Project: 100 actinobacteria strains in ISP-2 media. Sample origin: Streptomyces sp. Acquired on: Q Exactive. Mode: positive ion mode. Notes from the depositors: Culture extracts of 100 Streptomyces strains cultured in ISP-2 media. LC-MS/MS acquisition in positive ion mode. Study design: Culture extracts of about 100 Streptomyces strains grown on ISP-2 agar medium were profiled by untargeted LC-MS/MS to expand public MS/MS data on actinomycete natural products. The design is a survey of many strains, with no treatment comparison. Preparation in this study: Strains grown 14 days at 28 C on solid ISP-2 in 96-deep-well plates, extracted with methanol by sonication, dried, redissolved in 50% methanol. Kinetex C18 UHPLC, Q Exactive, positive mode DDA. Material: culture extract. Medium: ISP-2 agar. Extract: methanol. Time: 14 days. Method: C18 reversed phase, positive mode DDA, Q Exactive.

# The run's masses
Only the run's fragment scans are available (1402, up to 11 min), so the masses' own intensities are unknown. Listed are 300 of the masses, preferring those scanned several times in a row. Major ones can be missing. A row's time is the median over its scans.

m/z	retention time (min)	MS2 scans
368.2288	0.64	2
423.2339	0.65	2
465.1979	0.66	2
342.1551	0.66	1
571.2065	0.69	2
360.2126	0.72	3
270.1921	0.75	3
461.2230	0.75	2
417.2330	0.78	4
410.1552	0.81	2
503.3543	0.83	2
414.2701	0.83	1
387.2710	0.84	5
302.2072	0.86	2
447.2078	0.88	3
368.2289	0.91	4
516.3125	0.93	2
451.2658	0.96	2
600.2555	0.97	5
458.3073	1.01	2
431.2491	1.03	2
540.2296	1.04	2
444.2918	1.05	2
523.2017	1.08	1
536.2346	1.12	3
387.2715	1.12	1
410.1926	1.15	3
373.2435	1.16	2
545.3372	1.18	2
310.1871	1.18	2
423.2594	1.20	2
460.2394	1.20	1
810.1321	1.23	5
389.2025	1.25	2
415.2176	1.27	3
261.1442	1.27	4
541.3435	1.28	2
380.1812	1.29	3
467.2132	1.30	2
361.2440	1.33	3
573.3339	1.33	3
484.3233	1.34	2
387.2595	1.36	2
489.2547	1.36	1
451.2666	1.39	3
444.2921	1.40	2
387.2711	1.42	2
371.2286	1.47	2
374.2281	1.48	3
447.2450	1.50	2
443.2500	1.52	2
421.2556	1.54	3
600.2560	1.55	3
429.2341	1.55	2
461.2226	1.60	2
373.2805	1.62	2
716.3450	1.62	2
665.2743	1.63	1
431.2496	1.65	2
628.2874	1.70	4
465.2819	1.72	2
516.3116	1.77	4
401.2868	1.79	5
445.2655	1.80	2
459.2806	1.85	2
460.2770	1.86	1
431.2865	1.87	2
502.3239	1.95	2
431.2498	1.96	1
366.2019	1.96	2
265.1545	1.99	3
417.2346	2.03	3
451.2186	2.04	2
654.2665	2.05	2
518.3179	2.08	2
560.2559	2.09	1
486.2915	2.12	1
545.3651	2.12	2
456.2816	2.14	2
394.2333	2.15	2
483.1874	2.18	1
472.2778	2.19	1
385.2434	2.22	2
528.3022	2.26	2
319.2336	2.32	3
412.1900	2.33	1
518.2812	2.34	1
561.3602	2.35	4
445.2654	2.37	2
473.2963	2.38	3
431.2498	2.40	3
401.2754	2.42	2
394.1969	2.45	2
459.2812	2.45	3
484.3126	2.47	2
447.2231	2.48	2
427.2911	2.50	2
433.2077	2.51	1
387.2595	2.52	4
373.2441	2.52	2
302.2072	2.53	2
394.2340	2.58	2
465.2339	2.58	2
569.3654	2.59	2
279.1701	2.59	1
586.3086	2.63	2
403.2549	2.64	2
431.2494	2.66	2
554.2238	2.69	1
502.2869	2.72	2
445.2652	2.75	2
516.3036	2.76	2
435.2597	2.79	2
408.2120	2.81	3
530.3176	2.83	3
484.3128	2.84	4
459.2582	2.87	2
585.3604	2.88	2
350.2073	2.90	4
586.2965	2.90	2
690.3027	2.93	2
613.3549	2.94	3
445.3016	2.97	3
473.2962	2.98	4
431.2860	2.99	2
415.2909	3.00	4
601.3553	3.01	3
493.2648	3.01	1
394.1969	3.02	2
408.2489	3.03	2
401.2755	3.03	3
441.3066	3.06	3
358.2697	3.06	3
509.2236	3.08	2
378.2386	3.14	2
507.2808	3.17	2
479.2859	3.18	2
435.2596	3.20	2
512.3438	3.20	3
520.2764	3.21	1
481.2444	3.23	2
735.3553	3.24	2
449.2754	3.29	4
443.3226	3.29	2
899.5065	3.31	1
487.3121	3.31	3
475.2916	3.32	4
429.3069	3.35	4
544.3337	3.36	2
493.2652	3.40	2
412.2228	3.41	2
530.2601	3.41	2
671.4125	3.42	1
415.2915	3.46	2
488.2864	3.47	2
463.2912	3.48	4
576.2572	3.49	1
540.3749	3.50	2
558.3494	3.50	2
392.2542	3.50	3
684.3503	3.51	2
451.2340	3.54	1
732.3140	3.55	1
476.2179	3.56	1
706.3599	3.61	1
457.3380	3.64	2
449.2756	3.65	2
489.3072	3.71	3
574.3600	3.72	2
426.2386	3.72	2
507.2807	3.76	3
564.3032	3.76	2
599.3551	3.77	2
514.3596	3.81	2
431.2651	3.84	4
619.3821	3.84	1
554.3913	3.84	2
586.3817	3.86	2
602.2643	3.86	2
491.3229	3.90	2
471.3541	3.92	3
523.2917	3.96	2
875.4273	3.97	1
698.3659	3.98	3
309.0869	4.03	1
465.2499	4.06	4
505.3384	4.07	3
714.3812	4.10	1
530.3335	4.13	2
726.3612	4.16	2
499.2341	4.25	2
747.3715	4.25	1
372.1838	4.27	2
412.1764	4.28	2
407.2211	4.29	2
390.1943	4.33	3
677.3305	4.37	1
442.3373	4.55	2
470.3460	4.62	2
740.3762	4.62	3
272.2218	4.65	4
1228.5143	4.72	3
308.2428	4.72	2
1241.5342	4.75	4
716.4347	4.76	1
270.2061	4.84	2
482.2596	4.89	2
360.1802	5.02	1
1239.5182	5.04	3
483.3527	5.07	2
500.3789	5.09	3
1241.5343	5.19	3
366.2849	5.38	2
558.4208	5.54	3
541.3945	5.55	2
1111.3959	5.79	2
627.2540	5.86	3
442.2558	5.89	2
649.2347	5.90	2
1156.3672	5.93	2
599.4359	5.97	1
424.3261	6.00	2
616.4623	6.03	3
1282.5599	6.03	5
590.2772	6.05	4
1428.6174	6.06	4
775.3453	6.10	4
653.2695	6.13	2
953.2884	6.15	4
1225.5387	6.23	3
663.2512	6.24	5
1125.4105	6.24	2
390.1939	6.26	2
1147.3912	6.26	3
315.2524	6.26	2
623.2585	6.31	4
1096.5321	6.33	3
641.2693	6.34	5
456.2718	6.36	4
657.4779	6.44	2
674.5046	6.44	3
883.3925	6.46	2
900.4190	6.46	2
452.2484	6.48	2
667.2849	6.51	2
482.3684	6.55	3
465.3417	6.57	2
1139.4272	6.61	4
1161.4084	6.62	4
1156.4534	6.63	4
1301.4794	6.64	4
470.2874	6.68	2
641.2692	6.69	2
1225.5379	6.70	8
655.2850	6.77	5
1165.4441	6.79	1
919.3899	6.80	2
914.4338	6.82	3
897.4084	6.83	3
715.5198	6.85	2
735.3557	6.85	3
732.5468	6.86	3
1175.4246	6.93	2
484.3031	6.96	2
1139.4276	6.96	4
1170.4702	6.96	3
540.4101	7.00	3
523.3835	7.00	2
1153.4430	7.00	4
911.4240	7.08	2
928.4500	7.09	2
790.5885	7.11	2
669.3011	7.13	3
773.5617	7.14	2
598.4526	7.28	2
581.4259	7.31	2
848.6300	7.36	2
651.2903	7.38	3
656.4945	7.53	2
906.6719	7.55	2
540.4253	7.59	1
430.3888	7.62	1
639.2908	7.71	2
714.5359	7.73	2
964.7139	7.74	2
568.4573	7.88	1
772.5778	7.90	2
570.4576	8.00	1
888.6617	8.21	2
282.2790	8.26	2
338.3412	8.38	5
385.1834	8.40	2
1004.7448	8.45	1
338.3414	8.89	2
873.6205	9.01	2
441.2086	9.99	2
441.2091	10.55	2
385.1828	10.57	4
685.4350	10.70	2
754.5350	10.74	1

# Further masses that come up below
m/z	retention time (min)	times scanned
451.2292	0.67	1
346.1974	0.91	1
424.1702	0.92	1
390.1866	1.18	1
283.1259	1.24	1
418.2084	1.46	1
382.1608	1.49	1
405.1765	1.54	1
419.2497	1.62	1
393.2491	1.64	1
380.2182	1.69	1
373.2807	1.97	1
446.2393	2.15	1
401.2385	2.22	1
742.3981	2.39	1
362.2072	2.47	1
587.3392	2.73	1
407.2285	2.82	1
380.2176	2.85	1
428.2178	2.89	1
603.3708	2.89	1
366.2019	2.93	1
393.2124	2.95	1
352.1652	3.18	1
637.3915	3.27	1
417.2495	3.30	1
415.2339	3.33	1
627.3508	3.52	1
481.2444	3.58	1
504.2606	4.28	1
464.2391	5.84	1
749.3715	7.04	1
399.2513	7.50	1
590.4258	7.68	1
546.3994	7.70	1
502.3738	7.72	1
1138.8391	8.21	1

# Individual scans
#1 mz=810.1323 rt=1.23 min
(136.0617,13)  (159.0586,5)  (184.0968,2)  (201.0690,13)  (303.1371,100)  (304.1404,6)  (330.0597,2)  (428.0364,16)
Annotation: [M+H]+ of Acetyl-CoA (C23H38N7O17P3S); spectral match. CC(=O)SCCNC(=O)CCNC(=O)C(O)C(C)(C)COP(=O)(O)OP(=O)(O)OCC1OC(n2cnc3c(N)ncnc32)C(O)C1OP(=O)(O)O. Compound class: Lipids and lipid-like molecules > Fatty Acyls.
Fragment ions:
  136.0617 C5H6N5+ protonated adenine
  159.0586 C6H11N2OS+

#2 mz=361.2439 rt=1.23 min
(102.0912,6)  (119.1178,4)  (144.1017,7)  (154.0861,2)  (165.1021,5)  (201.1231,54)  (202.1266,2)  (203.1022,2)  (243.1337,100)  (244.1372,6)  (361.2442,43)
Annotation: Likely CC(=O)N(O)CCCCCNC(=O)CCC(=O)N(O)CCCCCN (C16H32N4O5, [M+H]+). Confidence 0.76.
Ranked candidates for C16H32N4O5 [M+H]+:
  CC(=O)N(O)CCCCCNC(=O)CCC(=O)N(O)CCCCCN: 0.76
  other: 0.24
Fragment ions:
  102.0912 C5H12NO+
  119.1178 C5H15N2O+ from *N(O)CCCCCN
  144.1017 C7H14NO2+ from *CCCCCN(O)C(C)=O
  165.1021 C9H13N2O+
  201.1231 C9H17N2O3+
  243.1337 C11H19N2O4+ from *C(=O)CCC(=O)NCCCCCN(O)C(C)=O
  361.2442 precursor

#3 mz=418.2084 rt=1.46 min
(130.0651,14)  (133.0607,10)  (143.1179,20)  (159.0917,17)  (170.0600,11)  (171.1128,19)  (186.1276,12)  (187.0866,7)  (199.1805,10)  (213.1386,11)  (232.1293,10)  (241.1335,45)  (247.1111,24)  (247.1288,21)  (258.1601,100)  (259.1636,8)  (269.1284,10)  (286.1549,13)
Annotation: [M+H]+ of C20H27N5O5; a weak lead is CC(C)C(NC(=O)C(N)Cc1c[nH]c2ccccc12)C(=O)NC(CC(N)=O)C(=O)O or something close to it. Confidence 0.64. Likely class: Polypeptides.
Fragment ions:
  130.0651 C9H8N+
  133.0607 C4H9N2O3+
  143.1179 C7H15N2O+
  159.0917 C10H11N2+
  170.0600 C11H8NO+
  171.1128 C8H15N2O2+
  186.1276 C13H16N+
  187.0866 C11H11N2O+
  199.1805 C11H23N2O+
  213.1386 C14H17N2+
  232.1293 C9H18N3O4+
  241.1335 C15H17N2O+
  247.1288 C10H19N2O5+
  258.1601 C15H20N3O+
  269.1284 C16H17N2O2+
  286.1549 C16H20N3O2+

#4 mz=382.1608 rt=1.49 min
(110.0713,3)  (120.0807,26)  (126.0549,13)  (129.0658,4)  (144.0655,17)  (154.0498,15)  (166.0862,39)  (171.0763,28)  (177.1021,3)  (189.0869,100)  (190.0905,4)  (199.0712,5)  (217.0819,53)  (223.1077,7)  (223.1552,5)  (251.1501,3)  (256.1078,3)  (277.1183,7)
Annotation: [M+H]+ of C17H23N3O7; probably Ser-Glu-Phe, NC(CO)C(=O)NC(CCC(=O)O)C(=O)NC(Cc1ccccc1)C(=O)O or a near isomer. Confidence 0.73.
Fragment ions:
  120.0807 C8H10N+
  126.0549 C6H8NO2+
  144.0655 C6H10NO3+
  154.0498 C7H8NO3+
  166.0862 C9H12NO2+
  171.0763 C7H11N2O3+
  189.0869 C7H13N2O4+
  199.0712 C8H11N2O4+
  217.0819 C8H13N2O5+
  223.1077 C11H15N2O3+
  277.1183 C14H17N2O4+

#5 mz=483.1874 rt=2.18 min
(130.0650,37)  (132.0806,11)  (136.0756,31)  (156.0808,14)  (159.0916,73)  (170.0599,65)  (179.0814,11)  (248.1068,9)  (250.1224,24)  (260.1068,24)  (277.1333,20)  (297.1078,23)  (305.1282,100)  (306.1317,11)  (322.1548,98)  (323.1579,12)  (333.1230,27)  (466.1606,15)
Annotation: [M+H]+ of C24H26N4O7; a weak lead is NC(Cc1c[nH]c2ccccc12)C(=O)NC(Cc1ccc(O)cc1)C(=O)NC(CC(=O)O)C(=O)O or something close to it. Confidence 0.53. Likely class: Polypeptides.
Ranked candidates for C24H26N4O7 [M+H]+:
  NC(Cc1c[nH]c2ccccc12)C(=O)NC(Cc1ccc(O)cc1)C(=O)NC(CC(=O)O)C(=O)O: 0.37
  other: 0.63
Fragment ions:
  130.0650 C9H8N+
  132.0806 C9H10N+
  136.0756 C8H10NO+
  156.0808 C11H10N+
  159.0916 C10H11N2+
  170.0599 C11H8NO+
  179.0814 C9H11N2O2+
  248.1068 C17H14NO+
  250.1224 C17H16NO+
  260.1068 C18H14NO+
  277.1333 C18H17N2O+
  297.1078 C13H17N2O6+
  305.1282 C19H17N2O2+
  322.1548 C19H20N3O2+
  333.1230 C20H17N2O3+
  466.1606 C24H24N3O7+

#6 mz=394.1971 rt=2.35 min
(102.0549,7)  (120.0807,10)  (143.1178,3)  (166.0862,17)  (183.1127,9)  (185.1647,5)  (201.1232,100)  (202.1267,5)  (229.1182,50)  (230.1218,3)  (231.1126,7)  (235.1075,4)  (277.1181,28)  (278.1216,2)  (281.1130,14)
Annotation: [M+H]+ of C19H27N3O6: Glu-Val-Phe, CC(C)C(NC(=O)C(N)CCC(=O)O)C(=O)NC(Cc1ccccc1)C(=O)O, or an isomer much like it. Confidence 0.91.
Fragment ions:
  102.0549 C4H8NO2+
  120.0807 C8H10N+
  166.0862 C9H12NO2+
  183.1127 C9H15N2O2+
  185.1647 C10H21N2O+
  201.1232 C9H17N2O3+
  229.1182 C10H17N2O4+
  231.1126 C13H15N2O2+
  277.1181 C14H17N2O4+
  281.1130 C13H17N2O5+

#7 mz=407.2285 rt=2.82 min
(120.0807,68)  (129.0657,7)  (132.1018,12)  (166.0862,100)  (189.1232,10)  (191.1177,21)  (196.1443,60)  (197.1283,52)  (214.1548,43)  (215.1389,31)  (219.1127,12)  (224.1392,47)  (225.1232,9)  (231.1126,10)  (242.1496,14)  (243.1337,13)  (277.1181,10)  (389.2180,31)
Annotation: [M+H]+ of C20H30N4O5; a weak lead is Gln-Leu-Phe, CC(C)CC(NC(=O)C(N)CCC(N)=O)C(=O)NC(Cc1ccccc1)C(=O)O or something close to it. Confidence 0.52.
Ranked candidates for C20H30N4O5 [M+H]+:
  Gln-Leu-Phe, CC(C)CC(NC(=O)C(N)CCC(N)=O)C(=O)NC(Cc1ccccc1)C(=O)O: 0.23
  Gln-Ile-Phe, CCC(C)C(NC(=O)C(N)CCC(N)=O)C(=O)NC(Cc1ccccc1)C(=O)O: 0.11
  other: 0.66
Fragment ions:
  120.0807 C8H10N+
  129.0657 C5H9N2O2+
  132.1018 C6H14NO2+
  166.0862 C9H12NO2+
  189.1232 C8H17N2O3+
  191.1177 C11H15N2O+
  196.1443 C10H18N3O+
  197.1283 C10H17N2O2+
  214.1548 C10H20N3O2+
  215.1389 C10H19N2O3+
  219.1127 C12H15N2O2+
  224.1392 C11H18N3O2+
  225.1232 C11H17N2O3+
  231.1126 C13H15N2O2+
  242.1496 C11H20N3O3+
  243.1337 C11H19N2O4+
  277.1181 C14H17N2O4+
  389.2180 C20H29N4O4+

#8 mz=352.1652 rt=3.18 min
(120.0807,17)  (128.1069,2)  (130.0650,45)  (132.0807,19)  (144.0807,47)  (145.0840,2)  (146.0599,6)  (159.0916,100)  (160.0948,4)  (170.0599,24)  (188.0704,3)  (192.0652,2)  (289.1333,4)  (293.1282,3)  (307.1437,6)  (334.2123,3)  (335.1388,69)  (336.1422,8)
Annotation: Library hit: Trp-Phe; C20H21N3O3; [M+H]+; NC(Cc1c[nH]c2ccccc12)C(=O)NC(Cc1ccccc1)C(=O)O. (Organic acids and derivatives > Carboxylic acids and derivatives).
Fragment ions:
  120.0807 C8H10N+ phenylalanine immonium
  130.0650 C9H8N+ indolylmethyl (quinolinium)
  132.0807 C9H10N+ from *Cc1c[nH]c2ccccc12
  144.0807 C10H10N+
  146.0599 C9H8NO+
  159.0916 C10H11N2+ tryptophan immonium
  170.0599 C11H8NO+
  188.0704 C11H10NO2+
  192.0652 C10H10NO3+ from *C(=O)NC(Cc1ccccc1)C(=O)O
  289.1333 C19H17N2O+
  293.1282 C18H17N2O2+
  307.1437 C19H19N2O2+
  335.1388 C20H19N2O3+

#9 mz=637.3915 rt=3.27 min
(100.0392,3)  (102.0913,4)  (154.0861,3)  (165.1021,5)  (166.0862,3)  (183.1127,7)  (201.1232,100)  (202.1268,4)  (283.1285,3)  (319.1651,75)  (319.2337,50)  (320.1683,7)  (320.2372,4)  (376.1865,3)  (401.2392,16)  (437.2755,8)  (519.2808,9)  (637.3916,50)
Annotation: [M+H]+ of C31H52N6O8; best candidate, uncertain: legonoxamine A, NCCCCCN(O)C(=O)CCC(=O)NCCCCCN(O)C(=O)CCC(=O)NCCCCCN(O)C(=O)Cc1ccccc1. Confidence 0.56.
Ranked candidates for C31H52N6O8 [M+H]+:
  legonoxamine A, NCCCCCN(O)C(=O)CCC(=O)NCCCCCN(O)C(=O)CCC(=O)NCCCCCN(O)C(=O)Cc1ccccc1: 0.56
  other: 0.44
Fragment ions:
  165.1021 C9H13N2O+
  183.1127 C9H15N2O2+
  201.1232 C9H17N2O3+
  319.2337 C14H31N4O4+
  401.2392 C18H33N4O6+
  437.2755 C22H37N4O5+
  519.2808 C26H39N4O7+
  637.3916 precursor

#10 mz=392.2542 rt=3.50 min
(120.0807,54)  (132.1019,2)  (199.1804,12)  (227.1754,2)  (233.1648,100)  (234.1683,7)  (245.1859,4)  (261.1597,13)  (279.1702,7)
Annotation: [M+H]+ of C21H33N3O4; a weak lead is Phe-Leu-Leu, CC(C)CC(NC(=O)C(CC(C)C)NC(=O)C(N)Cc1ccccc1)C(=O)O or something close to it. Confidence 0.53. Likely class: Polypeptides.
Ranked candidates for C21H33N3O4 [M+H]+:
  Phe-Leu-Leu, CC(C)CC(NC(=O)C(CC(C)C)NC(=O)C(N)Cc1ccccc1)C(=O)O: 0.34
  Phe-Leu-Ile, CCC(C)C(NC(=O)C(CC(C)C)NC(=O)C(N)Cc1ccccc1)C(=O)O: 0.14
  Phe-Ile-Leu, CCC(C)C(NC(=O)C(N)Cc1ccccc1)C(=O)NC(CC(C)C)C(=O)O: 0.08
  Phe-Ile-Ile, CCC(C)C(NC(=O)C(NC(=O)C(N)Cc1ccccc1)C(C)CC)C(=O)O: 0.05
  other: 0.39
Fragment ions:
  120.0807 C8H10N+
  199.1804 C11H23N2O+
  233.1648 C14H21N2O+
  261.1597 C15H21N2O2+
  279.1702 C15H23N2O3+

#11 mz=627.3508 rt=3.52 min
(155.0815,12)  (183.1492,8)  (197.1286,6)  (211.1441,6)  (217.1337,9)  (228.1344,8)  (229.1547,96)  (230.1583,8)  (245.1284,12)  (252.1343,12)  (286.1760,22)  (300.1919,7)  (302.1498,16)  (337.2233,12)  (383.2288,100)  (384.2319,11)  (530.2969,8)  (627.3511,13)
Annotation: [M+H]+ of C32H46N6O7; a weak lead is Isoleucine, L-prolyl-phenylalanyl-prolylglycyl-prolyl-, CCC(C)C(NC(=O)C1CCCN1C(=O)CNC(=O)C1CCCN1C(=O)C(Cc1ccccc1)NC(=O)C1CCCN1)C(=O)O or something close to it. Confidence 0.70. Likely class: Polypeptides.
Fragment ions:
  155.0815 C7H11N2O2+
  183.1492 C10H19N2O+
  197.1286 C10H17N2O2+
  211.1441 C11H19N2O2+
  217.1337 C13H17N2O+
  228.1344 C10H18N3O3+
  229.1547 C11H21N2O3+
  245.1284 C14H17N2O2+
  252.1343 C12H18N3O3+
  286.1760 C13H24N3O4+
  300.1919 C14H26N3O4+
  302.1498 C16H20N3O3+
  383.2288 C18H31N4O5+
  530.2969 C27H40N5O6+
  627.3511 precursor

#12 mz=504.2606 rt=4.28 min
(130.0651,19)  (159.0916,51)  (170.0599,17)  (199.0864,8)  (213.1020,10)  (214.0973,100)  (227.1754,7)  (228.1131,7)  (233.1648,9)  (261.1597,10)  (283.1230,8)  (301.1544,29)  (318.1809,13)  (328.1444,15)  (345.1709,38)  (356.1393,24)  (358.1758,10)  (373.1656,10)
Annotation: [M+H]+ of C28H33N5O4; a weak lead is CC(C)CC(NC(=O)C(Cc1c[nH]c2ccccc12)NC(=O)C(N)Cc1c[nH]c2ccccc12)C(=O)O or something close to it. Confidence 0.52. Likely class: Polypeptides.
Ranked candidates for C28H33N5O4 [M+H]+:
  CC(C)CC(NC(=O)C(Cc1c[nH]c2ccccc12)NC(=O)C(N)Cc1c[nH]c2ccccc12)C(=O)O: 0.32
  CCC(C)C(NC(=O)C(Cc1c[nH]c2ccccc12)NC(=O)C(N)Cc1c[nH]c2ccccc12)C(=O)O: 0.15
  other: 0.53
Fragment ions:
  130.0651 C9H8N+
  159.0916 C10H11N2+
  170.0599 C11H8NO+
  199.0864 C12H11N2O+
  213.1020 C13H13N2O+
  214.0973 C12H12N3O+
  227.1754 C12H23N2O2+
  228.1131 C13H14N3O+
  233.1648 C14H21N2O+
  261.1597 C15H21N2O2+
  283.1230 C20H15N2+
  301.1544 C17H21N2O3+
  318.1809 C17H24N3O3+
  328.1444 C21H18N3O+
  345.1709 C21H21N4O+
  356.1393 C22H18N3O2+
  358.1758 C19H24N3O4+
  373.1656 C22H21N4O2+

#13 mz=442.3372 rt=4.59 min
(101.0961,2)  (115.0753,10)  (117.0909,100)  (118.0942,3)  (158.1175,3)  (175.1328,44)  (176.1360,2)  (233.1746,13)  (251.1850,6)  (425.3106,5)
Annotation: Likely PPG (7), CC(O)COC(C)COC(C)COC(C)COC(C)COC(C)COC(C)CO (C21H44O8, [M+NH4]+). Confidence 0.76. Likely class: Organooxygen compounds.
Ranked candidates for C21H44O8 [M+NH4]+:
  PPG (7), CC(O)COC(C)COC(C)COC(C)COC(C)COC(C)COC(C)CO: 0.76
  CC(O)COCC(C)OCC(C)OCC(C)OCC(C)OCC(C)OCC(C)O: 0.04
  other: 0.20
Fragment ions:
  115.0753 C6H11O2+
  117.0909 C6H13O2+
  175.1328 C9H19O3+
  233.1746 C12H25O4+
  251.1850 C12H27O5+
  425.3106 C21H45O8+

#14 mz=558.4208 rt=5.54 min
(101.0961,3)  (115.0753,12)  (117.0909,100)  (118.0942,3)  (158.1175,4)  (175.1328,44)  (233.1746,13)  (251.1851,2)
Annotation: [M+NH4]+ of C27H56O10; best candidate, uncertain: PPG (9), CC(O)COC(C)COC(C)COC(C)COC(C)COC(C)COC(C)COC(C)COC(C)CO. Confidence 0.67. Likely class: Organooxygen compounds.
Ranked candidates for C27H56O10 [M+NH4]+:
  PPG (9), CC(O)COC(C)COC(C)COC(C)COC(C)COC(C)COC(C)COC(C)COC(C)CO: 0.67
  other: 0.33
Fragment ions:
  115.0753 C6H11O2+
  117.0909 C6H13O2+
  175.1328 C9H19O3+
  233.1746 C12H25O4+

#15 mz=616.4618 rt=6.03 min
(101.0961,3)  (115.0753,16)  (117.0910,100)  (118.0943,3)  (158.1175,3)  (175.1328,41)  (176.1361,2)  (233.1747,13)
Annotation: [M+NH4]+ of C30H62O11: PPG (10), CC(O)COC(C)COC(C)COC(C)COC(C)COC(C)COC(C)COC(C)COC(C)COC(C)CO, or an isomer much like it. Confidence 0.94. Likely class: Organooxygen compounds.
Ranked candidates for C30H62O11 [M+NH4]+:
  PPG (10), CC(O)COC(C)COC(C)COC(C)COC(C)COC(C)COC(C)COC(C)COC(C)COC(C)CO: 0.48
  CC(O)COC(C)COC(C)COC(C)COC(C)COCC(C)OCC(C)OCC(C)OCC(C)OCC(C)O: 0.10
  other: 0.42
Fragment ions:
  115.0753 C6H11O2+
  117.0910 C6H13O2+
  175.1328 C9H19O3+
  233.1747 C12H25O4+

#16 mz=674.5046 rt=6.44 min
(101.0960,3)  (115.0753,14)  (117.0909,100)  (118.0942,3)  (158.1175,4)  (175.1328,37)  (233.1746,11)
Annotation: Likely PPG (11), CC(O)COC(C)COC(C)COC(C)COC(C)COC(C)COC(C)COC(C)COC(C)COC(C)COC(C)CO (C33H68O12, [M+NH4]+). Confidence 0.71. Likely class: Organooxygen compounds.
Ranked candidates for C33H68O12 [M+NH4]+:
  PPG (11), CC(O)COC(C)COC(C)COC(C)COC(C)COC(C)COC(C)COC(C)COC(C)COC(C)COC(C)CO: 0.71
  other: 0.29
Fragment ions:
  115.0753 C6H11O2+
  117.0909 C6H13O2+
  175.1328 C9H19O3+
  233.1746 C12H25O4+

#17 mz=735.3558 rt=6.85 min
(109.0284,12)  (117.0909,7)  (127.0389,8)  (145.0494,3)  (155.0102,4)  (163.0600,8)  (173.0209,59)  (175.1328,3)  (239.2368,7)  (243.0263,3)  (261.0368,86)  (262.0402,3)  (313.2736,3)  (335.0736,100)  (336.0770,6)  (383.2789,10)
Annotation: [M+H]+ of C31H59O17P; a weak lead is LPIM1(16:0/0:0), CCCCCCCCCCCCCCCC(=O)OCC(O)COP(=O)(O)OC1C(O)C(O)C(O)C(O)C1OC1OC(CO)C(O)C(O)C1O or something close to it. Confidence 0.52.
Fragment ions:
  109.0284 C6H5O2+
  117.0909 C6H13O2+
  127.0389 C6H7O3+
  155.0102 C3H8O5P+
  163.0600 C6H11O5+
  173.0209 C3H10O6P+
  239.2368 C16H31O+
  261.0368 C6H14O9P+
  335.0736 C9H20O11P+
  383.2789 C22H39O5+

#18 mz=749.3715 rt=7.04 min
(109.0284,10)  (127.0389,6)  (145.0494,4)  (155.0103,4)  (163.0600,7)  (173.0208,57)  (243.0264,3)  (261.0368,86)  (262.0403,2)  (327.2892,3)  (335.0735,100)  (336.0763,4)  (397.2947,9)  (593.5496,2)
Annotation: [M+H]+ of C32H61O17P; probably LPIM1(17:0/0:0), CCCCCCCCCCCCCCCCC(=O)OCC(O)COP(=O)(O)OC1C(O)C(O)C(O)C(O)C1OC1OC(CO)C(O)C(O)C1O or a near isomer. Confidence 0.73.
Fragment ions:
  109.0284 C6H5O2+
  127.0389 C6H7O3+
  145.0494 C6H9O4+
  163.0600 C6H11O5+
  173.0208 C3H10O6P+
  261.0368 C6H14O9P+
  335.0735 C9H20O11P+
  397.2947 C23H41O5+

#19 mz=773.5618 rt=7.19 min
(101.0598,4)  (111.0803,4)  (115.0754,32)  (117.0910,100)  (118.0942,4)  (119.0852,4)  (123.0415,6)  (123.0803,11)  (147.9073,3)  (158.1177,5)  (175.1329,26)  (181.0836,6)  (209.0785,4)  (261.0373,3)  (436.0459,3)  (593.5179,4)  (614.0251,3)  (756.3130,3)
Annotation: Likely CC(O)COC(C)COC(C)COC(C)COC(C)COC(C)COC(C)COC(C)COC(C)COC(C)COC(C)COC(C)COC(C)CO (C39H80O14, [M+H]+). Confidence 0.72.
Ranked candidates for C39H80O14 [M+H]+:
  CC(O)COC(C)COC(C)COC(C)COC(C)COC(C)COC(C)COC(C)COC(C)COC(C)COC(C)COC(C)COC(C)CO: 0.72
  other: 0.28
Fragment ions:
  101.0598 C5H9O2+
  111.0803 C7H11O+
  115.0754 C6H11O2+
  117.0910 C6H13O2+
  123.0803 C8H11O+
  175.1329 C9H19O3+

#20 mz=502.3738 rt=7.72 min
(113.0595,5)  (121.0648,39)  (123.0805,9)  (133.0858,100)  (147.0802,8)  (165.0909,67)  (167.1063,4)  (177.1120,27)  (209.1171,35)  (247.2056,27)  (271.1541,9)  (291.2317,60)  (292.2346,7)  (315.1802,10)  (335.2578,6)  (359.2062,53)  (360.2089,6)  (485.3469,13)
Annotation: [M+NH4]+ of C27H48O7; a weak lead is CCCCCCCCCc1ccc(OCCOCCOCCOCCOCCOCCO)cc1 or something close to it. Confidence 0.51.
Ranked candidates for C27H48O7 [M+NH4]+:
  CCCCCCCCCc1ccc(OCCOCCOCCOCCOCCOCCO)cc1: 0.37
  CCCCCCC(C)(C)c1ccc(OCCOCCOCCOCCOCCOCCO)cc1: 0.29
  CCC(C)CCC(CC)c1ccc(OCCOCCOCCOCCOCCOCCO)cc1: 0.04
  other: 0.30
Fragment ions:
  113.0595 C6H9O2+
  121.0648 C8H9O+
  123.0805 C8H11O+
  147.0802 C10H11O+
  165.0909 C10H13O2+
  167.1063 C10H15O2+
  209.1171 C12H17O3+
  247.2056 C17H27O+
  271.1541 C14H23O5+
  315.1802 C16H27O6+
  359.2062 C18H31O7+
  485.3469 C27H49O7+

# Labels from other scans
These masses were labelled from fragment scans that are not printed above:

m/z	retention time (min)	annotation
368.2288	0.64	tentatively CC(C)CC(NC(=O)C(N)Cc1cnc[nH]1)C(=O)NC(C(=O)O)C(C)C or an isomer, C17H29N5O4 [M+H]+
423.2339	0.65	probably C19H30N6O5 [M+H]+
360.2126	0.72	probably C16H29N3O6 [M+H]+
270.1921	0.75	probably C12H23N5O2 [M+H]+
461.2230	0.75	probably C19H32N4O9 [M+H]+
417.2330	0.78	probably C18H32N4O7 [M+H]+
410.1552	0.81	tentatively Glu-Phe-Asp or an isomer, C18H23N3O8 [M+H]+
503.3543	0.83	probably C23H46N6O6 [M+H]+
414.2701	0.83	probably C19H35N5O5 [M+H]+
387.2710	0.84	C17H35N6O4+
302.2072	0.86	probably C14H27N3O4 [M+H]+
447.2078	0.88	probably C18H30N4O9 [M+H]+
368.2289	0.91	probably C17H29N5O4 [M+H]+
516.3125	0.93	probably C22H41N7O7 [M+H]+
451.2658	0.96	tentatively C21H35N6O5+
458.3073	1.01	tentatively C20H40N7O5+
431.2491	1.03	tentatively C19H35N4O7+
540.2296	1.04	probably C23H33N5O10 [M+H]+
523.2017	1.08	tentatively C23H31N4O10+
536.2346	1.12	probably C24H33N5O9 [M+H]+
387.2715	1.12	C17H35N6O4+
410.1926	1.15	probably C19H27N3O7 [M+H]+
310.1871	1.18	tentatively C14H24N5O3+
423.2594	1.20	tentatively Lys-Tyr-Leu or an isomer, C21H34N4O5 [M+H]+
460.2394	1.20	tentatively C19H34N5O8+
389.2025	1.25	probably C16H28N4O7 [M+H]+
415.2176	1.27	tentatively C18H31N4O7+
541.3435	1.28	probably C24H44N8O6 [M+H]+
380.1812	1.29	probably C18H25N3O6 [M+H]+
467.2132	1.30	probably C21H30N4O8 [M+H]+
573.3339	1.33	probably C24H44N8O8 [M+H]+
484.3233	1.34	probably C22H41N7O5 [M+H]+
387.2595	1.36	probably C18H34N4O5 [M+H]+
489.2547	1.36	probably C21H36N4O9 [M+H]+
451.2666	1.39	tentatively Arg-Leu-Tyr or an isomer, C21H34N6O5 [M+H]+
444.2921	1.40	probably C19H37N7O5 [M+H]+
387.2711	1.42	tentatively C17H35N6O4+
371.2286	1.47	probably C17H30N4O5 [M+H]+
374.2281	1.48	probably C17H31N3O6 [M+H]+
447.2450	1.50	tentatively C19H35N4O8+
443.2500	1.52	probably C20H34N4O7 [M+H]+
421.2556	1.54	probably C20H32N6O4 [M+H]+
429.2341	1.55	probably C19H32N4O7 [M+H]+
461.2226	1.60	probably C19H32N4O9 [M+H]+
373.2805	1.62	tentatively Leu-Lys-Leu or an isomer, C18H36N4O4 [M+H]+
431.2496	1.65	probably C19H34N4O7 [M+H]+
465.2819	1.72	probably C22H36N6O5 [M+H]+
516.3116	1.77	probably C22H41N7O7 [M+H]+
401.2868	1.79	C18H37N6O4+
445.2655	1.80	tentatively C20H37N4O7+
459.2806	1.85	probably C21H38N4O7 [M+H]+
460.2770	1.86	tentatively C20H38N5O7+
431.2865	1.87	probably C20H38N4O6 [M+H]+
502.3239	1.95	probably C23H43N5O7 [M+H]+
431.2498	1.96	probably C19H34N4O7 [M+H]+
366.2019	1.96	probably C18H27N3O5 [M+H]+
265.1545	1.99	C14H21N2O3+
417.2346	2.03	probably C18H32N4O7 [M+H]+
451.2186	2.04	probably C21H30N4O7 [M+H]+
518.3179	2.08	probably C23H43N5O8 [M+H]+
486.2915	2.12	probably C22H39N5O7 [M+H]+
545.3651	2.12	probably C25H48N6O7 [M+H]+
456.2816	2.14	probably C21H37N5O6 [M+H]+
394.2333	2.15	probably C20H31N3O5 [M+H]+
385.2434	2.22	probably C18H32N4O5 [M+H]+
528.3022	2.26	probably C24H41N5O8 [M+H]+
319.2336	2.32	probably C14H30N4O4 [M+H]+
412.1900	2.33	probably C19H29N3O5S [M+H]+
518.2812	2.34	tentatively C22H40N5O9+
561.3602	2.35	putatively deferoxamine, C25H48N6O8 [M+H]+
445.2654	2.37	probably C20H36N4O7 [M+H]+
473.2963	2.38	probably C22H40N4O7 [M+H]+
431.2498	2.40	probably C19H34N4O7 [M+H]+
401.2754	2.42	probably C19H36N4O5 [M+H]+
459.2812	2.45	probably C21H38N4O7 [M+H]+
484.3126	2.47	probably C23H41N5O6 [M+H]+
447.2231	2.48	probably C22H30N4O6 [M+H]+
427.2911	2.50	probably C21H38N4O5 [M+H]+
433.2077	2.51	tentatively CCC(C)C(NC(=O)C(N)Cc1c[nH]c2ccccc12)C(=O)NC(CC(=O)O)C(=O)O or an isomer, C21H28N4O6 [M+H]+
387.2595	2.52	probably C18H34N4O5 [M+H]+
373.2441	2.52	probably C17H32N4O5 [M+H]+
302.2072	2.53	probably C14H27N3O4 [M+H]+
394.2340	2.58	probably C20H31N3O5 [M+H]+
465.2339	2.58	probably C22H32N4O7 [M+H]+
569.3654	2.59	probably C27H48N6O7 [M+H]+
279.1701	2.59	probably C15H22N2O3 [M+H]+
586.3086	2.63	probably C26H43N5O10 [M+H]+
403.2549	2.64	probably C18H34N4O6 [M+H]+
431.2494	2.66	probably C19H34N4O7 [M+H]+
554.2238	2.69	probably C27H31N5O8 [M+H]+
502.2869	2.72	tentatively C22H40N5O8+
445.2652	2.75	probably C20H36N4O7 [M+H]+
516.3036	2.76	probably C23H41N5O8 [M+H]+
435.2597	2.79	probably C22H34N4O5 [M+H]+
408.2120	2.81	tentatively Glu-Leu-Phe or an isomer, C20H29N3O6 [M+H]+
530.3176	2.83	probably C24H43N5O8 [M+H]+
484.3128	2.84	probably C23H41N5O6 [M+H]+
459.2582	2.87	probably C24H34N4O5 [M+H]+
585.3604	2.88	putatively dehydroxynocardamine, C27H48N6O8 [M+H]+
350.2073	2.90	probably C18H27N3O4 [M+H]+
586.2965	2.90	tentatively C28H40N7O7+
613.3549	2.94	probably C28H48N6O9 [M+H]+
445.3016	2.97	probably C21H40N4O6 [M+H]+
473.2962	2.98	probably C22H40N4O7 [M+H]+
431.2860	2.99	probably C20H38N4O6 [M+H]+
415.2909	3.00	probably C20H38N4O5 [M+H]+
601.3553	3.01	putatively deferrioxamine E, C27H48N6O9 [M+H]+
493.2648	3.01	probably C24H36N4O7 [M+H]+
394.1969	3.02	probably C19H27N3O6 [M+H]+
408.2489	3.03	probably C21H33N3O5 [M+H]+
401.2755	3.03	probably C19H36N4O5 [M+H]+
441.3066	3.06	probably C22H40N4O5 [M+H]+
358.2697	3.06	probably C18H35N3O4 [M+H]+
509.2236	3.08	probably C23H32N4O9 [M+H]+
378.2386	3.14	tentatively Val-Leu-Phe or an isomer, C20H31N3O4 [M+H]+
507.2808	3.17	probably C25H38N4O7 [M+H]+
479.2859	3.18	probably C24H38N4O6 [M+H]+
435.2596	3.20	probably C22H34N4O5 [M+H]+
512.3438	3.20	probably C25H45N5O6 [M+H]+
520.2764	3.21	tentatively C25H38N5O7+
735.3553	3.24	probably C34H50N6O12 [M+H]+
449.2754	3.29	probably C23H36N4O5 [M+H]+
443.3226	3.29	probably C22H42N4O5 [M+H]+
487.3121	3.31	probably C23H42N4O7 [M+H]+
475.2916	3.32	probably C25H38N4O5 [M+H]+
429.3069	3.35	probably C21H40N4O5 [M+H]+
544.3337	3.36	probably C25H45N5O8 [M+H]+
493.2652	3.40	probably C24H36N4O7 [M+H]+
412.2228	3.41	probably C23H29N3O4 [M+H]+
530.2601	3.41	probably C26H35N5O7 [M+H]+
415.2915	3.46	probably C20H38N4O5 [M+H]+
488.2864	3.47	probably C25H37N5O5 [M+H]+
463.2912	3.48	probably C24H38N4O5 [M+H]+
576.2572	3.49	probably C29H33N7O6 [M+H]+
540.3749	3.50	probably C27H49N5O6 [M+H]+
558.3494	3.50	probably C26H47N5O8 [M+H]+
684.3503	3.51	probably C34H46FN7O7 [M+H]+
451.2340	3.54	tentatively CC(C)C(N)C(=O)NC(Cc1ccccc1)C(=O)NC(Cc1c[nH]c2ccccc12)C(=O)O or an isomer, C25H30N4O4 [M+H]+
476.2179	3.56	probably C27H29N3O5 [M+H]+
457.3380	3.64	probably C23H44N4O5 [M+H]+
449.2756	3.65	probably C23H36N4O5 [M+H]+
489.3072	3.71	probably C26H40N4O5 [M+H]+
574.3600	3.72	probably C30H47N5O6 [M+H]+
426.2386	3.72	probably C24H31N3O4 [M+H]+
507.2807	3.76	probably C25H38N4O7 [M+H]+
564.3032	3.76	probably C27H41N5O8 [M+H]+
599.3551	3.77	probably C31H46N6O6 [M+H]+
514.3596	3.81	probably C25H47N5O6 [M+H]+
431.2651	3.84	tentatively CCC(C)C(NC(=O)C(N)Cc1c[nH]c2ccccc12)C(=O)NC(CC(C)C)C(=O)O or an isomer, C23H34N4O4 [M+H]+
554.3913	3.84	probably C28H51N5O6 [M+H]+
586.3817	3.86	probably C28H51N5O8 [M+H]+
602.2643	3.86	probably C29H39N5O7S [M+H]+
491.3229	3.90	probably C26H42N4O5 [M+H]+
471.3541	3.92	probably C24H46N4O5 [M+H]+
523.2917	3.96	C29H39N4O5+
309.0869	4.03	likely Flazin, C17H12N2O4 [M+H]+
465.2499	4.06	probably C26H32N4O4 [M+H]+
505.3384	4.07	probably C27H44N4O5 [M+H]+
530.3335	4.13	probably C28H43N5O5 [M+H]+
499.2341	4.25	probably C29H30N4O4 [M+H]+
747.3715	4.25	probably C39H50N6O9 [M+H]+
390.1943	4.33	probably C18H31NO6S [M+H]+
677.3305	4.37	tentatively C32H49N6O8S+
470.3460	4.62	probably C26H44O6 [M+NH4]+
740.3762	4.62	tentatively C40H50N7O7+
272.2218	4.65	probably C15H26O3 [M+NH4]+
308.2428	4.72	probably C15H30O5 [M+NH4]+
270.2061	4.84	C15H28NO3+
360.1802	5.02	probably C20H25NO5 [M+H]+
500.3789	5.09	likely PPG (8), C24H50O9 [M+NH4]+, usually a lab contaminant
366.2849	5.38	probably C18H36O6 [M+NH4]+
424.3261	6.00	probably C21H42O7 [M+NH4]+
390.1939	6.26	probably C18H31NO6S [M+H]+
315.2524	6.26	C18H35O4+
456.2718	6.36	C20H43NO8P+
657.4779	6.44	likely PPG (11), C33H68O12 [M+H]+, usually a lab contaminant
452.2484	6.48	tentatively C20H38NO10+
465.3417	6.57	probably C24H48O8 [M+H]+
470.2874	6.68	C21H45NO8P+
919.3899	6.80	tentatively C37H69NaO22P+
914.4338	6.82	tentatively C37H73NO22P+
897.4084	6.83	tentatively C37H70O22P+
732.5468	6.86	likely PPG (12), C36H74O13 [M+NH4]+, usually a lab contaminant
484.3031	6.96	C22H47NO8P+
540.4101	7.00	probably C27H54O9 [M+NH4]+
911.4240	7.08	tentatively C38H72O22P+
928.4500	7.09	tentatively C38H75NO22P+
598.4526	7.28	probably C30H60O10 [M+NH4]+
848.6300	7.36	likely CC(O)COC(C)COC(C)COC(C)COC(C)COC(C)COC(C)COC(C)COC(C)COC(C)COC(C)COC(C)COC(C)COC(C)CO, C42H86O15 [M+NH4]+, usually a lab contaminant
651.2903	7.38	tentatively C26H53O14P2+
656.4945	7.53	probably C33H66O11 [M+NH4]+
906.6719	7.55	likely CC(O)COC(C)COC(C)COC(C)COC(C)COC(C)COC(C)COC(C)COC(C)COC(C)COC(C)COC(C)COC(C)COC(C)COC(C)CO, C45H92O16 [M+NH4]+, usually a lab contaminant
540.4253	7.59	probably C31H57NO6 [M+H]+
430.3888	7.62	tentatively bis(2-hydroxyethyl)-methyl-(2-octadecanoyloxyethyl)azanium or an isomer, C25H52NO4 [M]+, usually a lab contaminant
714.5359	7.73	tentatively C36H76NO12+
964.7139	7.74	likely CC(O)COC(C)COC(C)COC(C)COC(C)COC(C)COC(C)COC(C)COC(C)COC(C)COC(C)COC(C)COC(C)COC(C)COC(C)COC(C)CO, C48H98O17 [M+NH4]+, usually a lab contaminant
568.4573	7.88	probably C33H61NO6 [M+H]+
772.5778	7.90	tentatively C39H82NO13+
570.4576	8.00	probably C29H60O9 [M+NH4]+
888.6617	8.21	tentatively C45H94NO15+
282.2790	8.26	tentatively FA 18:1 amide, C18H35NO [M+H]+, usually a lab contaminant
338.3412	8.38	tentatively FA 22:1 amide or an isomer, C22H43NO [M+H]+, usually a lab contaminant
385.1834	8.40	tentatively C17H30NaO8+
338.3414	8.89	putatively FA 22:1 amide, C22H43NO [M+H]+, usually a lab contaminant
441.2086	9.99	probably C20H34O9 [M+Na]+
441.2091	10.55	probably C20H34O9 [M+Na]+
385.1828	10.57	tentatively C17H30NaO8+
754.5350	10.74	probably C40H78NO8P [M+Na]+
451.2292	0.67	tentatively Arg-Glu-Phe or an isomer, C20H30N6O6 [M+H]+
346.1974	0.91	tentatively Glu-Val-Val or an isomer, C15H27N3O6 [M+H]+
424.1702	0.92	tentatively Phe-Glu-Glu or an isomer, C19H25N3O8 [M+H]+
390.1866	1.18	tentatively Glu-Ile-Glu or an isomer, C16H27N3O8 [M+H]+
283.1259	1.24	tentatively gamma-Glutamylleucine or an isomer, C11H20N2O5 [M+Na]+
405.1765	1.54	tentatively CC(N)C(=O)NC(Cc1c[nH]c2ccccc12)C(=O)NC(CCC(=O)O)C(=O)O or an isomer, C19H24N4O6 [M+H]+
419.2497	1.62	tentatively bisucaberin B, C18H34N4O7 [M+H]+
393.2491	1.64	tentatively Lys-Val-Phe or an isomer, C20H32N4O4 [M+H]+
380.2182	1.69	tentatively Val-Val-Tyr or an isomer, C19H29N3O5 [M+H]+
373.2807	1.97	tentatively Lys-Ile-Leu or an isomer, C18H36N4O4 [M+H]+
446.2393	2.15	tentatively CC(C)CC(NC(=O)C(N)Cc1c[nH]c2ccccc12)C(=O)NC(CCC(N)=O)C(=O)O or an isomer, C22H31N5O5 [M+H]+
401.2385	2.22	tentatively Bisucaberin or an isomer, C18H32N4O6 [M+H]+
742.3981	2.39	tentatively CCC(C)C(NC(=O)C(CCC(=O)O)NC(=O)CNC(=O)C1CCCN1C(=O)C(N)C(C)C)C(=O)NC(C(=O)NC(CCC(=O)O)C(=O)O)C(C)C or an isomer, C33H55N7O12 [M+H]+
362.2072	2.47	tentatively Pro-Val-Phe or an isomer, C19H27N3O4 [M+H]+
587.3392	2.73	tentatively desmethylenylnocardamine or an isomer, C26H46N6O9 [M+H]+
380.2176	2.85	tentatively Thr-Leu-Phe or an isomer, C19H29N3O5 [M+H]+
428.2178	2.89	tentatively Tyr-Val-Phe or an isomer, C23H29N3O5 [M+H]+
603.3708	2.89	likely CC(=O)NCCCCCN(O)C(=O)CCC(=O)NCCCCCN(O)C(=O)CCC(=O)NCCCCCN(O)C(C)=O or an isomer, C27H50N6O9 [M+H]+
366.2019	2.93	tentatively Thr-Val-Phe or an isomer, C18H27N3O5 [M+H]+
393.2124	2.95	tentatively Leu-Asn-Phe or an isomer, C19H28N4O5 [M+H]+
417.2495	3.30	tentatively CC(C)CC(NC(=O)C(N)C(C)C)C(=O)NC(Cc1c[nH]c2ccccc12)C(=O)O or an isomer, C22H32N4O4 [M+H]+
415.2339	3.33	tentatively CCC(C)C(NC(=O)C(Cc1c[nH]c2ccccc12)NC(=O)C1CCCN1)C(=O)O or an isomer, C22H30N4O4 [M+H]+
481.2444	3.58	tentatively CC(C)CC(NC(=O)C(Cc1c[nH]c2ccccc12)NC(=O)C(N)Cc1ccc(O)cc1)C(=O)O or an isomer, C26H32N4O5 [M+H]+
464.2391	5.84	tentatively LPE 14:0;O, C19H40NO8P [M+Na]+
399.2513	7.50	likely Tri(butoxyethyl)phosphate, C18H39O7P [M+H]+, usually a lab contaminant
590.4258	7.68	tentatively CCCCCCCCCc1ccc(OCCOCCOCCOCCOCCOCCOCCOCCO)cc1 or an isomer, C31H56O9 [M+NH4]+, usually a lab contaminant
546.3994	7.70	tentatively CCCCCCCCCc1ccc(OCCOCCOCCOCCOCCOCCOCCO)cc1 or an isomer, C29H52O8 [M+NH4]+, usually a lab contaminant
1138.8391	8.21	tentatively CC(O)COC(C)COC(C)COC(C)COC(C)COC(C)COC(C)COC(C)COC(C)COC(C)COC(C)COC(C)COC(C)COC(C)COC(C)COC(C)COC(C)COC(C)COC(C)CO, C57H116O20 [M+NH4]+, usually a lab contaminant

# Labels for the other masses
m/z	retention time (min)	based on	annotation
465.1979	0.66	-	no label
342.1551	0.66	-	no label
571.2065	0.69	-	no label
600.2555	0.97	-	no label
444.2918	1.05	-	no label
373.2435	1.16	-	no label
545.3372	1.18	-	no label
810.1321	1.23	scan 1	putatively Acetyl-CoA, C23H38N7O17P3S [M+H]+
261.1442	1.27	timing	probably [M+H]+ of the molecule that gives 283.1259 (tentatively gamma-Glutamylleucine or an isomer)
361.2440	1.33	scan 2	likely CC(=O)N(O)CCCCCNC(=O)CCC(=O)N(O)CCCCCN, C16H32N4O5 [M+H]+
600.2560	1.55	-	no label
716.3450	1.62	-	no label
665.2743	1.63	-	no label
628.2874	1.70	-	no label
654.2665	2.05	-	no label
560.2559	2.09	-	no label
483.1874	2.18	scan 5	tentatively NC(Cc1c[nH]c2ccccc12)C(=O)NC(Cc1ccc(O)cc1)C(=O)NC(CC(=O)O)C(=O)O or an isomer, C24H26N4O7 [M+H]+
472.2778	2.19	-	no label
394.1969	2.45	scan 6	Glu-Val-Phe or an isomer, C19H27N3O6 [M+H]+
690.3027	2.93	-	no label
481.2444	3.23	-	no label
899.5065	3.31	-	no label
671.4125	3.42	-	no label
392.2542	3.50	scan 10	tentatively Phe-Leu-Leu or an isomer, C21H33N3O4 [M+H]+
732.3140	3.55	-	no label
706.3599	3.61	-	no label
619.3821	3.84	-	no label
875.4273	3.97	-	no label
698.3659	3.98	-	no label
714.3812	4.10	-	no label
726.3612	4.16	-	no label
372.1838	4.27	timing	probably [M+H-H2O]+ of the molecule that gives 390.1943 (C18H31NO6S)
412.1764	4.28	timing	probably [M+Na]+ of the molecule that gives 390.1943 (C18H31NO6S)
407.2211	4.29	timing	probably [M+NH4]+ of the molecule that gives 390.1943 (C18H31NO6S)
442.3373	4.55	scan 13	likely PPG (7), C21H44O8 [M+NH4]+, usually a lab contaminant
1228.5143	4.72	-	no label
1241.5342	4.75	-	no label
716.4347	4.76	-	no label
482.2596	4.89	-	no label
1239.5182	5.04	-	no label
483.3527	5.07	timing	probably [M+H]+ of the molecule that gives 500.3789 (likely PPG (8)), usually a lab contaminant
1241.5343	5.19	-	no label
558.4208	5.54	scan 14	tentatively PPG (9), C27H56O10 [M+NH4]+, usually a lab contaminant
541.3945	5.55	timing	probably [M+H]+ of the molecule that gives 558.4208 (tentatively PPG (9)), usually a lab contaminant
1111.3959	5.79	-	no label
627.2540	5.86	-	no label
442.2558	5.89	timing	probably [M+H]+ of the molecule that gives 464.2391 (tentatively LPE 14:0;O)
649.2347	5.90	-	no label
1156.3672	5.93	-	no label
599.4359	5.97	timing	probably [M+H]+ of the molecule that gives 616.4623 (PPG (10) or an isomer), usually a lab contaminant
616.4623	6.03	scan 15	PPG (10) or an isomer, C30H62O11 [M+NH4]+, usually a lab contaminant
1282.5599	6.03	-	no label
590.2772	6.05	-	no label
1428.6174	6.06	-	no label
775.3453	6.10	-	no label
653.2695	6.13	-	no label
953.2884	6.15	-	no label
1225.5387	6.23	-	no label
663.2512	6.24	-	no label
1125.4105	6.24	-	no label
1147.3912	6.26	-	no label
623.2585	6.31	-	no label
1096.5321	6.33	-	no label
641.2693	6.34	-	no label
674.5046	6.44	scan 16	likely PPG (11), C33H68O12 [M+NH4]+, usually a lab contaminant
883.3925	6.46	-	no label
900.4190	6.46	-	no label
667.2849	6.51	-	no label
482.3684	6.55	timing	probably [M+NH4]+ of the molecule that gives 465.3417 (C24H48O8)
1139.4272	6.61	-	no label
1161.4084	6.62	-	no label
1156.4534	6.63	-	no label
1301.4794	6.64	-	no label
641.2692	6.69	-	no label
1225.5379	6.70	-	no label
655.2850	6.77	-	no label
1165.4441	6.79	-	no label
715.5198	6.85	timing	probably [M+H]+ of the molecule that gives 732.5468 (likely PPG (12)), usually a lab contaminant
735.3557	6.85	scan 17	tentatively LPIM1(16:0/0:0) or an isomer, C31H59O17P [M+H]+
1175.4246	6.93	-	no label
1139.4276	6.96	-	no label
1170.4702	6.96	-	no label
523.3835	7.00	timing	probably [M+H]+ of the molecule that gives 540.4101 (C27H54O9)
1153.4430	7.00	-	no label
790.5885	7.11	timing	probably [M+NH4]+ of the molecule that gives 773.5617 (C39H80O14), usually a lab contaminant
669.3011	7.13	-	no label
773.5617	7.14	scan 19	likely CC(O)COC(C)COC(C)COC(C)COC(C)COC(C)COC(C)COC(C)COC(C)COC(C)COC(C)COC(C)COC(C)CO, C39H80O14 [M+H]+, usually a lab contaminant
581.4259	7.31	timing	probably [M+H]+ of the molecule that gives 598.4526 (C30H60O10)
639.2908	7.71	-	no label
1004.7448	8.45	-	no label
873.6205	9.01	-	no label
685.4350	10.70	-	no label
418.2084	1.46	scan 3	tentatively CC(C)C(NC(=O)C(N)Cc1c[nH]c2ccccc12)C(=O)NC(CC(N)=O)C(=O)O or an isomer, C20H27N5O5 [M+H]+
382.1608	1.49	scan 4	likely Ser-Glu-Phe or an isomer, C17H23N3O7 [M+H]+
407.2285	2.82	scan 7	tentatively Gln-Leu-Phe or an isomer, C20H30N4O5 [M+H]+
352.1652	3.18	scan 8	putatively Trp-Phe, C20H21N3O3 [M+H]+
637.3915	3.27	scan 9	tentatively legonoxamine A, C31H52N6O8 [M+H]+
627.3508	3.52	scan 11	tentatively Isoleucine, L-prolyl-phenylalanyl-prolylglycyl-prolyl- or an isomer, C32H46N6O7 [M+H]+
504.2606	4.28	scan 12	tentatively CC(C)CC(NC(=O)C(Cc1c[nH]c2ccccc12)NC(=O)C(N)Cc1c[nH]c2ccccc12)C(=O)O or an isomer, C28H33N5O4 [M+H]+
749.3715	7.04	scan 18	likely LPIM1(17:0/0:0) or an isomer, C32H61O17P [M+H]+
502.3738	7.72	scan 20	tentatively CCCCCCCCCc1ccc(OCCOCCOCCOCCOCCOCCO)cc1 or an isomer, C27H48O7 [M+NH4]+, usually a lab contaminant

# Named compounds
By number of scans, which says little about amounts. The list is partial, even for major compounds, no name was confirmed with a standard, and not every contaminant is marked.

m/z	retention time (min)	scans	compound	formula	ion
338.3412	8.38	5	tentatively FA 22:1 amide or an isomer, usually a lab contaminant	C22H43NO	[M+H]+
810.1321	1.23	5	putatively Acetyl-CoA	C23H38N7O17P3S	[M+H]+
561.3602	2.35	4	putatively deferoxamine	C25H48N6O8	[M+H]+
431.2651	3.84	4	tentatively CCC(C)C(NC(=O)C(N)Cc1c[nH]c2ccccc12)C(=O)NC(CC(C)C)C(=O)O or an isomer	C23H34N4O4	[M+H]+
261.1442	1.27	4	tentatively gamma-Glutamylleucine or an isomer	C11H20N2O5	probably [M+H]+
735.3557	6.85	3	tentatively LPIM1(16:0/0:0) or an isomer	C31H59O17P	[M+H]+
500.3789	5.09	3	likely PPG (8), usually a lab contaminant	C24H50O9	[M+NH4]+
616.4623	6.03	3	PPG (10) or an isomer, usually a lab contaminant	C30H62O11	[M+NH4]+
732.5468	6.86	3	likely PPG (12), usually a lab contaminant	C36H74O13	[M+NH4]+
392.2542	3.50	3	tentatively Phe-Leu-Leu or an isomer	C21H33N3O4	[M+H]+
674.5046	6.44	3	likely PPG (11), usually a lab contaminant	C33H68O12	[M+NH4]+
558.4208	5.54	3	tentatively PPG (9), usually a lab contaminant	C27H56O10	[M+NH4]+
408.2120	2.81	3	tentatively Glu-Leu-Phe or an isomer	C20H29N3O6	[M+H]+
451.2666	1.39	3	tentatively Arg-Leu-Tyr or an isomer	C21H34N6O5	[M+H]+
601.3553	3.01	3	putatively deferrioxamine E	C27H48N6O9	[M+H]+
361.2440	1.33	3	likely CC(=O)N(O)CCCCCNC(=O)CCC(=O)N(O)CCCCCN	C16H32N4O5	[M+H]+
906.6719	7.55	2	likely CC(O)COC(C)COC(C)COC(C)COC(C)COC(C)COC(C)COC(C)COC(C)COC(C)COC(C)COC(C)COC(C)COC(C)COC(C)CO, usually a lab contaminant	C45H92O16	[M+NH4]+
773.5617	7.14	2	likely CC(O)COC(C)COC(C)COC(C)COC(C)COC(C)COC(C)COC(C)COC(C)COC(C)COC(C)COC(C)COC(C)CO, usually a lab contaminant	C39H80O14	[M+H]+
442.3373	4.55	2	likely PPG (7), usually a lab contaminant	C21H44O8	[M+NH4]+
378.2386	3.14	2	tentatively Val-Leu-Phe or an isomer	C20H31N3O4	[M+H]+
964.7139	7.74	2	likely CC(O)COC(C)COC(C)COC(C)COC(C)COC(C)COC(C)COC(C)COC(C)COC(C)COC(C)COC(C)COC(C)COC(C)COC(C)COC(C)CO, usually a lab contaminant	C48H98O17	[M+NH4]+
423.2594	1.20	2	tentatively Lys-Tyr-Leu or an isomer	C21H34N4O5	[M+H]+
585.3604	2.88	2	putatively dehydroxynocardamine	C27H48N6O8	[M+H]+
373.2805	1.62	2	tentatively Leu-Lys-Leu or an isomer	C18H36N4O4	[M+H]+
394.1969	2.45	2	Glu-Val-Phe or an isomer	C19H27N3O6	[M+H]+
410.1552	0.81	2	tentatively Glu-Phe-Asp or an isomer	C18H23N3O8	[M+H]+
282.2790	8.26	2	tentatively FA 18:1 amide, usually a lab contaminant	C18H35NO	[M+H]+
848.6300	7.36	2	likely CC(O)COC(C)COC(C)COC(C)COC(C)COC(C)COC(C)COC(C)COC(C)COC(C)COC(C)COC(C)COC(C)COC(C)CO, usually a lab contaminant	C42H86O15	[M+NH4]+
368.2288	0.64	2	tentatively CC(C)CC(NC(=O)C(N)Cc1cnc[nH]1)C(=O)NC(C(=O)O)C(C)C or an isomer	C17H29N5O4	[M+H]+
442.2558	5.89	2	tentatively LPE 14:0;O	C19H40NO8P	probably [M+H]+
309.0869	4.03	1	likely Flazin	C17H12N2O4	[M+H]+
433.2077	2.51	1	tentatively CCC(C)C(NC(=O)C(N)Cc1c[nH]c2ccccc12)C(=O)NC(CC(=O)O)C(=O)O or an isomer	C21H28N4O6	[M+H]+
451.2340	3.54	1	tentatively CC(C)C(N)C(=O)NC(Cc1ccccc1)C(=O)NC(Cc1c[nH]c2ccccc12)C(=O)O or an isomer	C25H30N4O4	[M+H]+
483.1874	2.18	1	tentatively NC(Cc1c[nH]c2ccccc12)C(=O)NC(Cc1ccc(O)cc1)C(=O)NC(CC(=O)O)C(=O)O or an isomer	C24H26N4O7	[M+H]+
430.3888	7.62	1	tentatively bis(2-hydroxyethyl)-methyl-(2-octadecanoyloxyethyl)azanium or an isomer, usually a lab contaminant	C25H52NO4	[M]+
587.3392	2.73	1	tentatively desmethylenylnocardamine or an isomer	C26H46N6O9	[M+H]+
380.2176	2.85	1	tentatively Thr-Leu-Phe or an isomer	C19H29N3O5	[M+H]+
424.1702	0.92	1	tentatively Phe-Glu-Glu or an isomer	C19H25N3O8	[M+H]+
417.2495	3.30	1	tentatively CC(C)CC(NC(=O)C(N)C(C)C)C(=O)NC(Cc1c[nH]c2ccccc12)C(=O)O or an isomer	C22H32N4O4	[M+H]+
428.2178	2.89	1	tentatively Tyr-Val-Phe or an isomer	C23H29N3O5	[M+H]+
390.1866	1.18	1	tentatively Glu-Ile-Glu or an isomer	C16H27N3O8	[M+H]+
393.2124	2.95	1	tentatively Leu-Asn-Phe or an isomer	C19H28N4O5	[M+H]+
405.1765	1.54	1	tentatively CC(N)C(=O)NC(Cc1c[nH]c2ccccc12)C(=O)NC(CCC(=O)O)C(=O)O or an isomer	C19H24N4O6	[M+H]+
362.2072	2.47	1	tentatively Pro-Val-Phe or an isomer	C19H27N3O4	[M+H]+
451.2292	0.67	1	tentatively Arg-Glu-Phe or an isomer	C20H30N6O6	[M+H]+
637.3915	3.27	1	tentatively legonoxamine A	C31H52N6O8	[M+H]+
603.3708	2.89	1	likely CC(=O)NCCCCCN(O)C(=O)CCC(=O)NCCCCCN(O)C(=O)CCC(=O)NCCCCCN(O)C(C)=O or an isomer	C27H50N6O9	[M+H]+
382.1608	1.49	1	likely Ser-Glu-Phe or an isomer	C17H23N3O7	[M+H]+
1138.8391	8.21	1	tentatively CC(O)COC(C)COC(C)COC(C)COC(C)COC(C)COC(C)COC(C)COC(C)COC(C)COC(C)COC(C)COC(C)COC(C)COC(C)COC(C)COC(C)COC(C)COC(C)CO, usually a lab contaminant	C57H116O20	[M+NH4]+
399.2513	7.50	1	likely Tri(butoxyethyl)phosphate, usually a lab contaminant	C18H39O7P	[M+H]+
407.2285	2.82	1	tentatively Gln-Leu-Phe or an isomer	C20H30N4O5	[M+H]+
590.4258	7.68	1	tentatively CCCCCCCCCc1ccc(OCCOCCOCCOCCOCCOCCOCCOCCO)cc1 or an isomer, usually a lab contaminant	C31H56O9	[M+NH4]+
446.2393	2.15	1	tentatively CC(C)CC(NC(=O)C(N)Cc1c[nH]c2ccccc12)C(=O)NC(CCC(N)=O)C(=O)O or an isomer	C22H31N5O5	[M+H]+
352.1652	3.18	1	putatively Trp-Phe	C20H21N3O3	[M+H]+
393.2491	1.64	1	tentatively Lys-Val-Phe or an isomer	C20H32N4O4	[M+H]+
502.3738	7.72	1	tentatively CCCCCCCCCc1ccc(OCCOCCOCCOCCOCCOCCO)cc1 or an isomer, usually a lab contaminant	C27H48O7	[M+NH4]+
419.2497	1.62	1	tentatively bisucaberin B	C18H34N4O7	[M+H]+
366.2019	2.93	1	tentatively Thr-Val-Phe or an isomer	C18H27N3O5	[M+H]+
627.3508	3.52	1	tentatively Isoleucine, L-prolyl-phenylalanyl-prolylglycyl-prolyl- or an isomer	C32H46N6O7	[M+H]+
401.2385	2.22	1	tentatively Bisucaberin or an isomer	C18H32N4O6	[M+H]+
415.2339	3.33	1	tentatively CCC(C)C(NC(=O)C(Cc1c[nH]c2ccccc12)NC(=O)C1CCCN1)C(=O)O or an isomer	C22H30N4O4	[M+H]+
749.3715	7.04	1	likely LPIM1(17:0/0:0) or an isomer	C32H61O17P	[M+H]+
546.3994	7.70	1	tentatively CCCCCCCCCc1ccc(OCCOCCOCCOCCOCCOCCOCCO)cc1 or an isomer, usually a lab contaminant	C29H52O8	[M+NH4]+
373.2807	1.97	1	tentatively Lys-Ile-Leu or an isomer	C18H36N4O4	[M+H]+
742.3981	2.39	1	tentatively CCC(C)C(NC(=O)C(CCC(=O)O)NC(=O)CNC(=O)C1CCCN1C(=O)C(N)C(C)C)C(=O)NC(C(=O)NC(CCC(=O)O)C(=O)O)C(C)C or an isomer	C33H55N7O12	[M+H]+
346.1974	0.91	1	tentatively Glu-Val-Val or an isomer	C15H27N3O6	[M+H]+
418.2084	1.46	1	tentatively CC(C)C(NC(=O)C(N)Cc1c[nH]c2ccccc12)C(=O)NC(CC(N)=O)C(=O)O or an isomer	C20H27N5O5	[M+H]+
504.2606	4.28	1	tentatively CC(C)CC(NC(=O)C(Cc1c[nH]c2ccccc12)NC(=O)C(N)Cc1c[nH]c2ccccc12)C(=O)O or an isomer	C28H33N5O4	[M+H]+
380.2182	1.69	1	tentatively Val-Val-Tyr or an isomer	C19H29N3O5	[M+H]+
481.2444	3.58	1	tentatively CC(C)CC(NC(=O)C(Cc1c[nH]c2ccccc12)NC(=O)C(N)Cc1ccc(O)cc1)C(=O)O or an isomer	C26H32N4O5	[M+H]+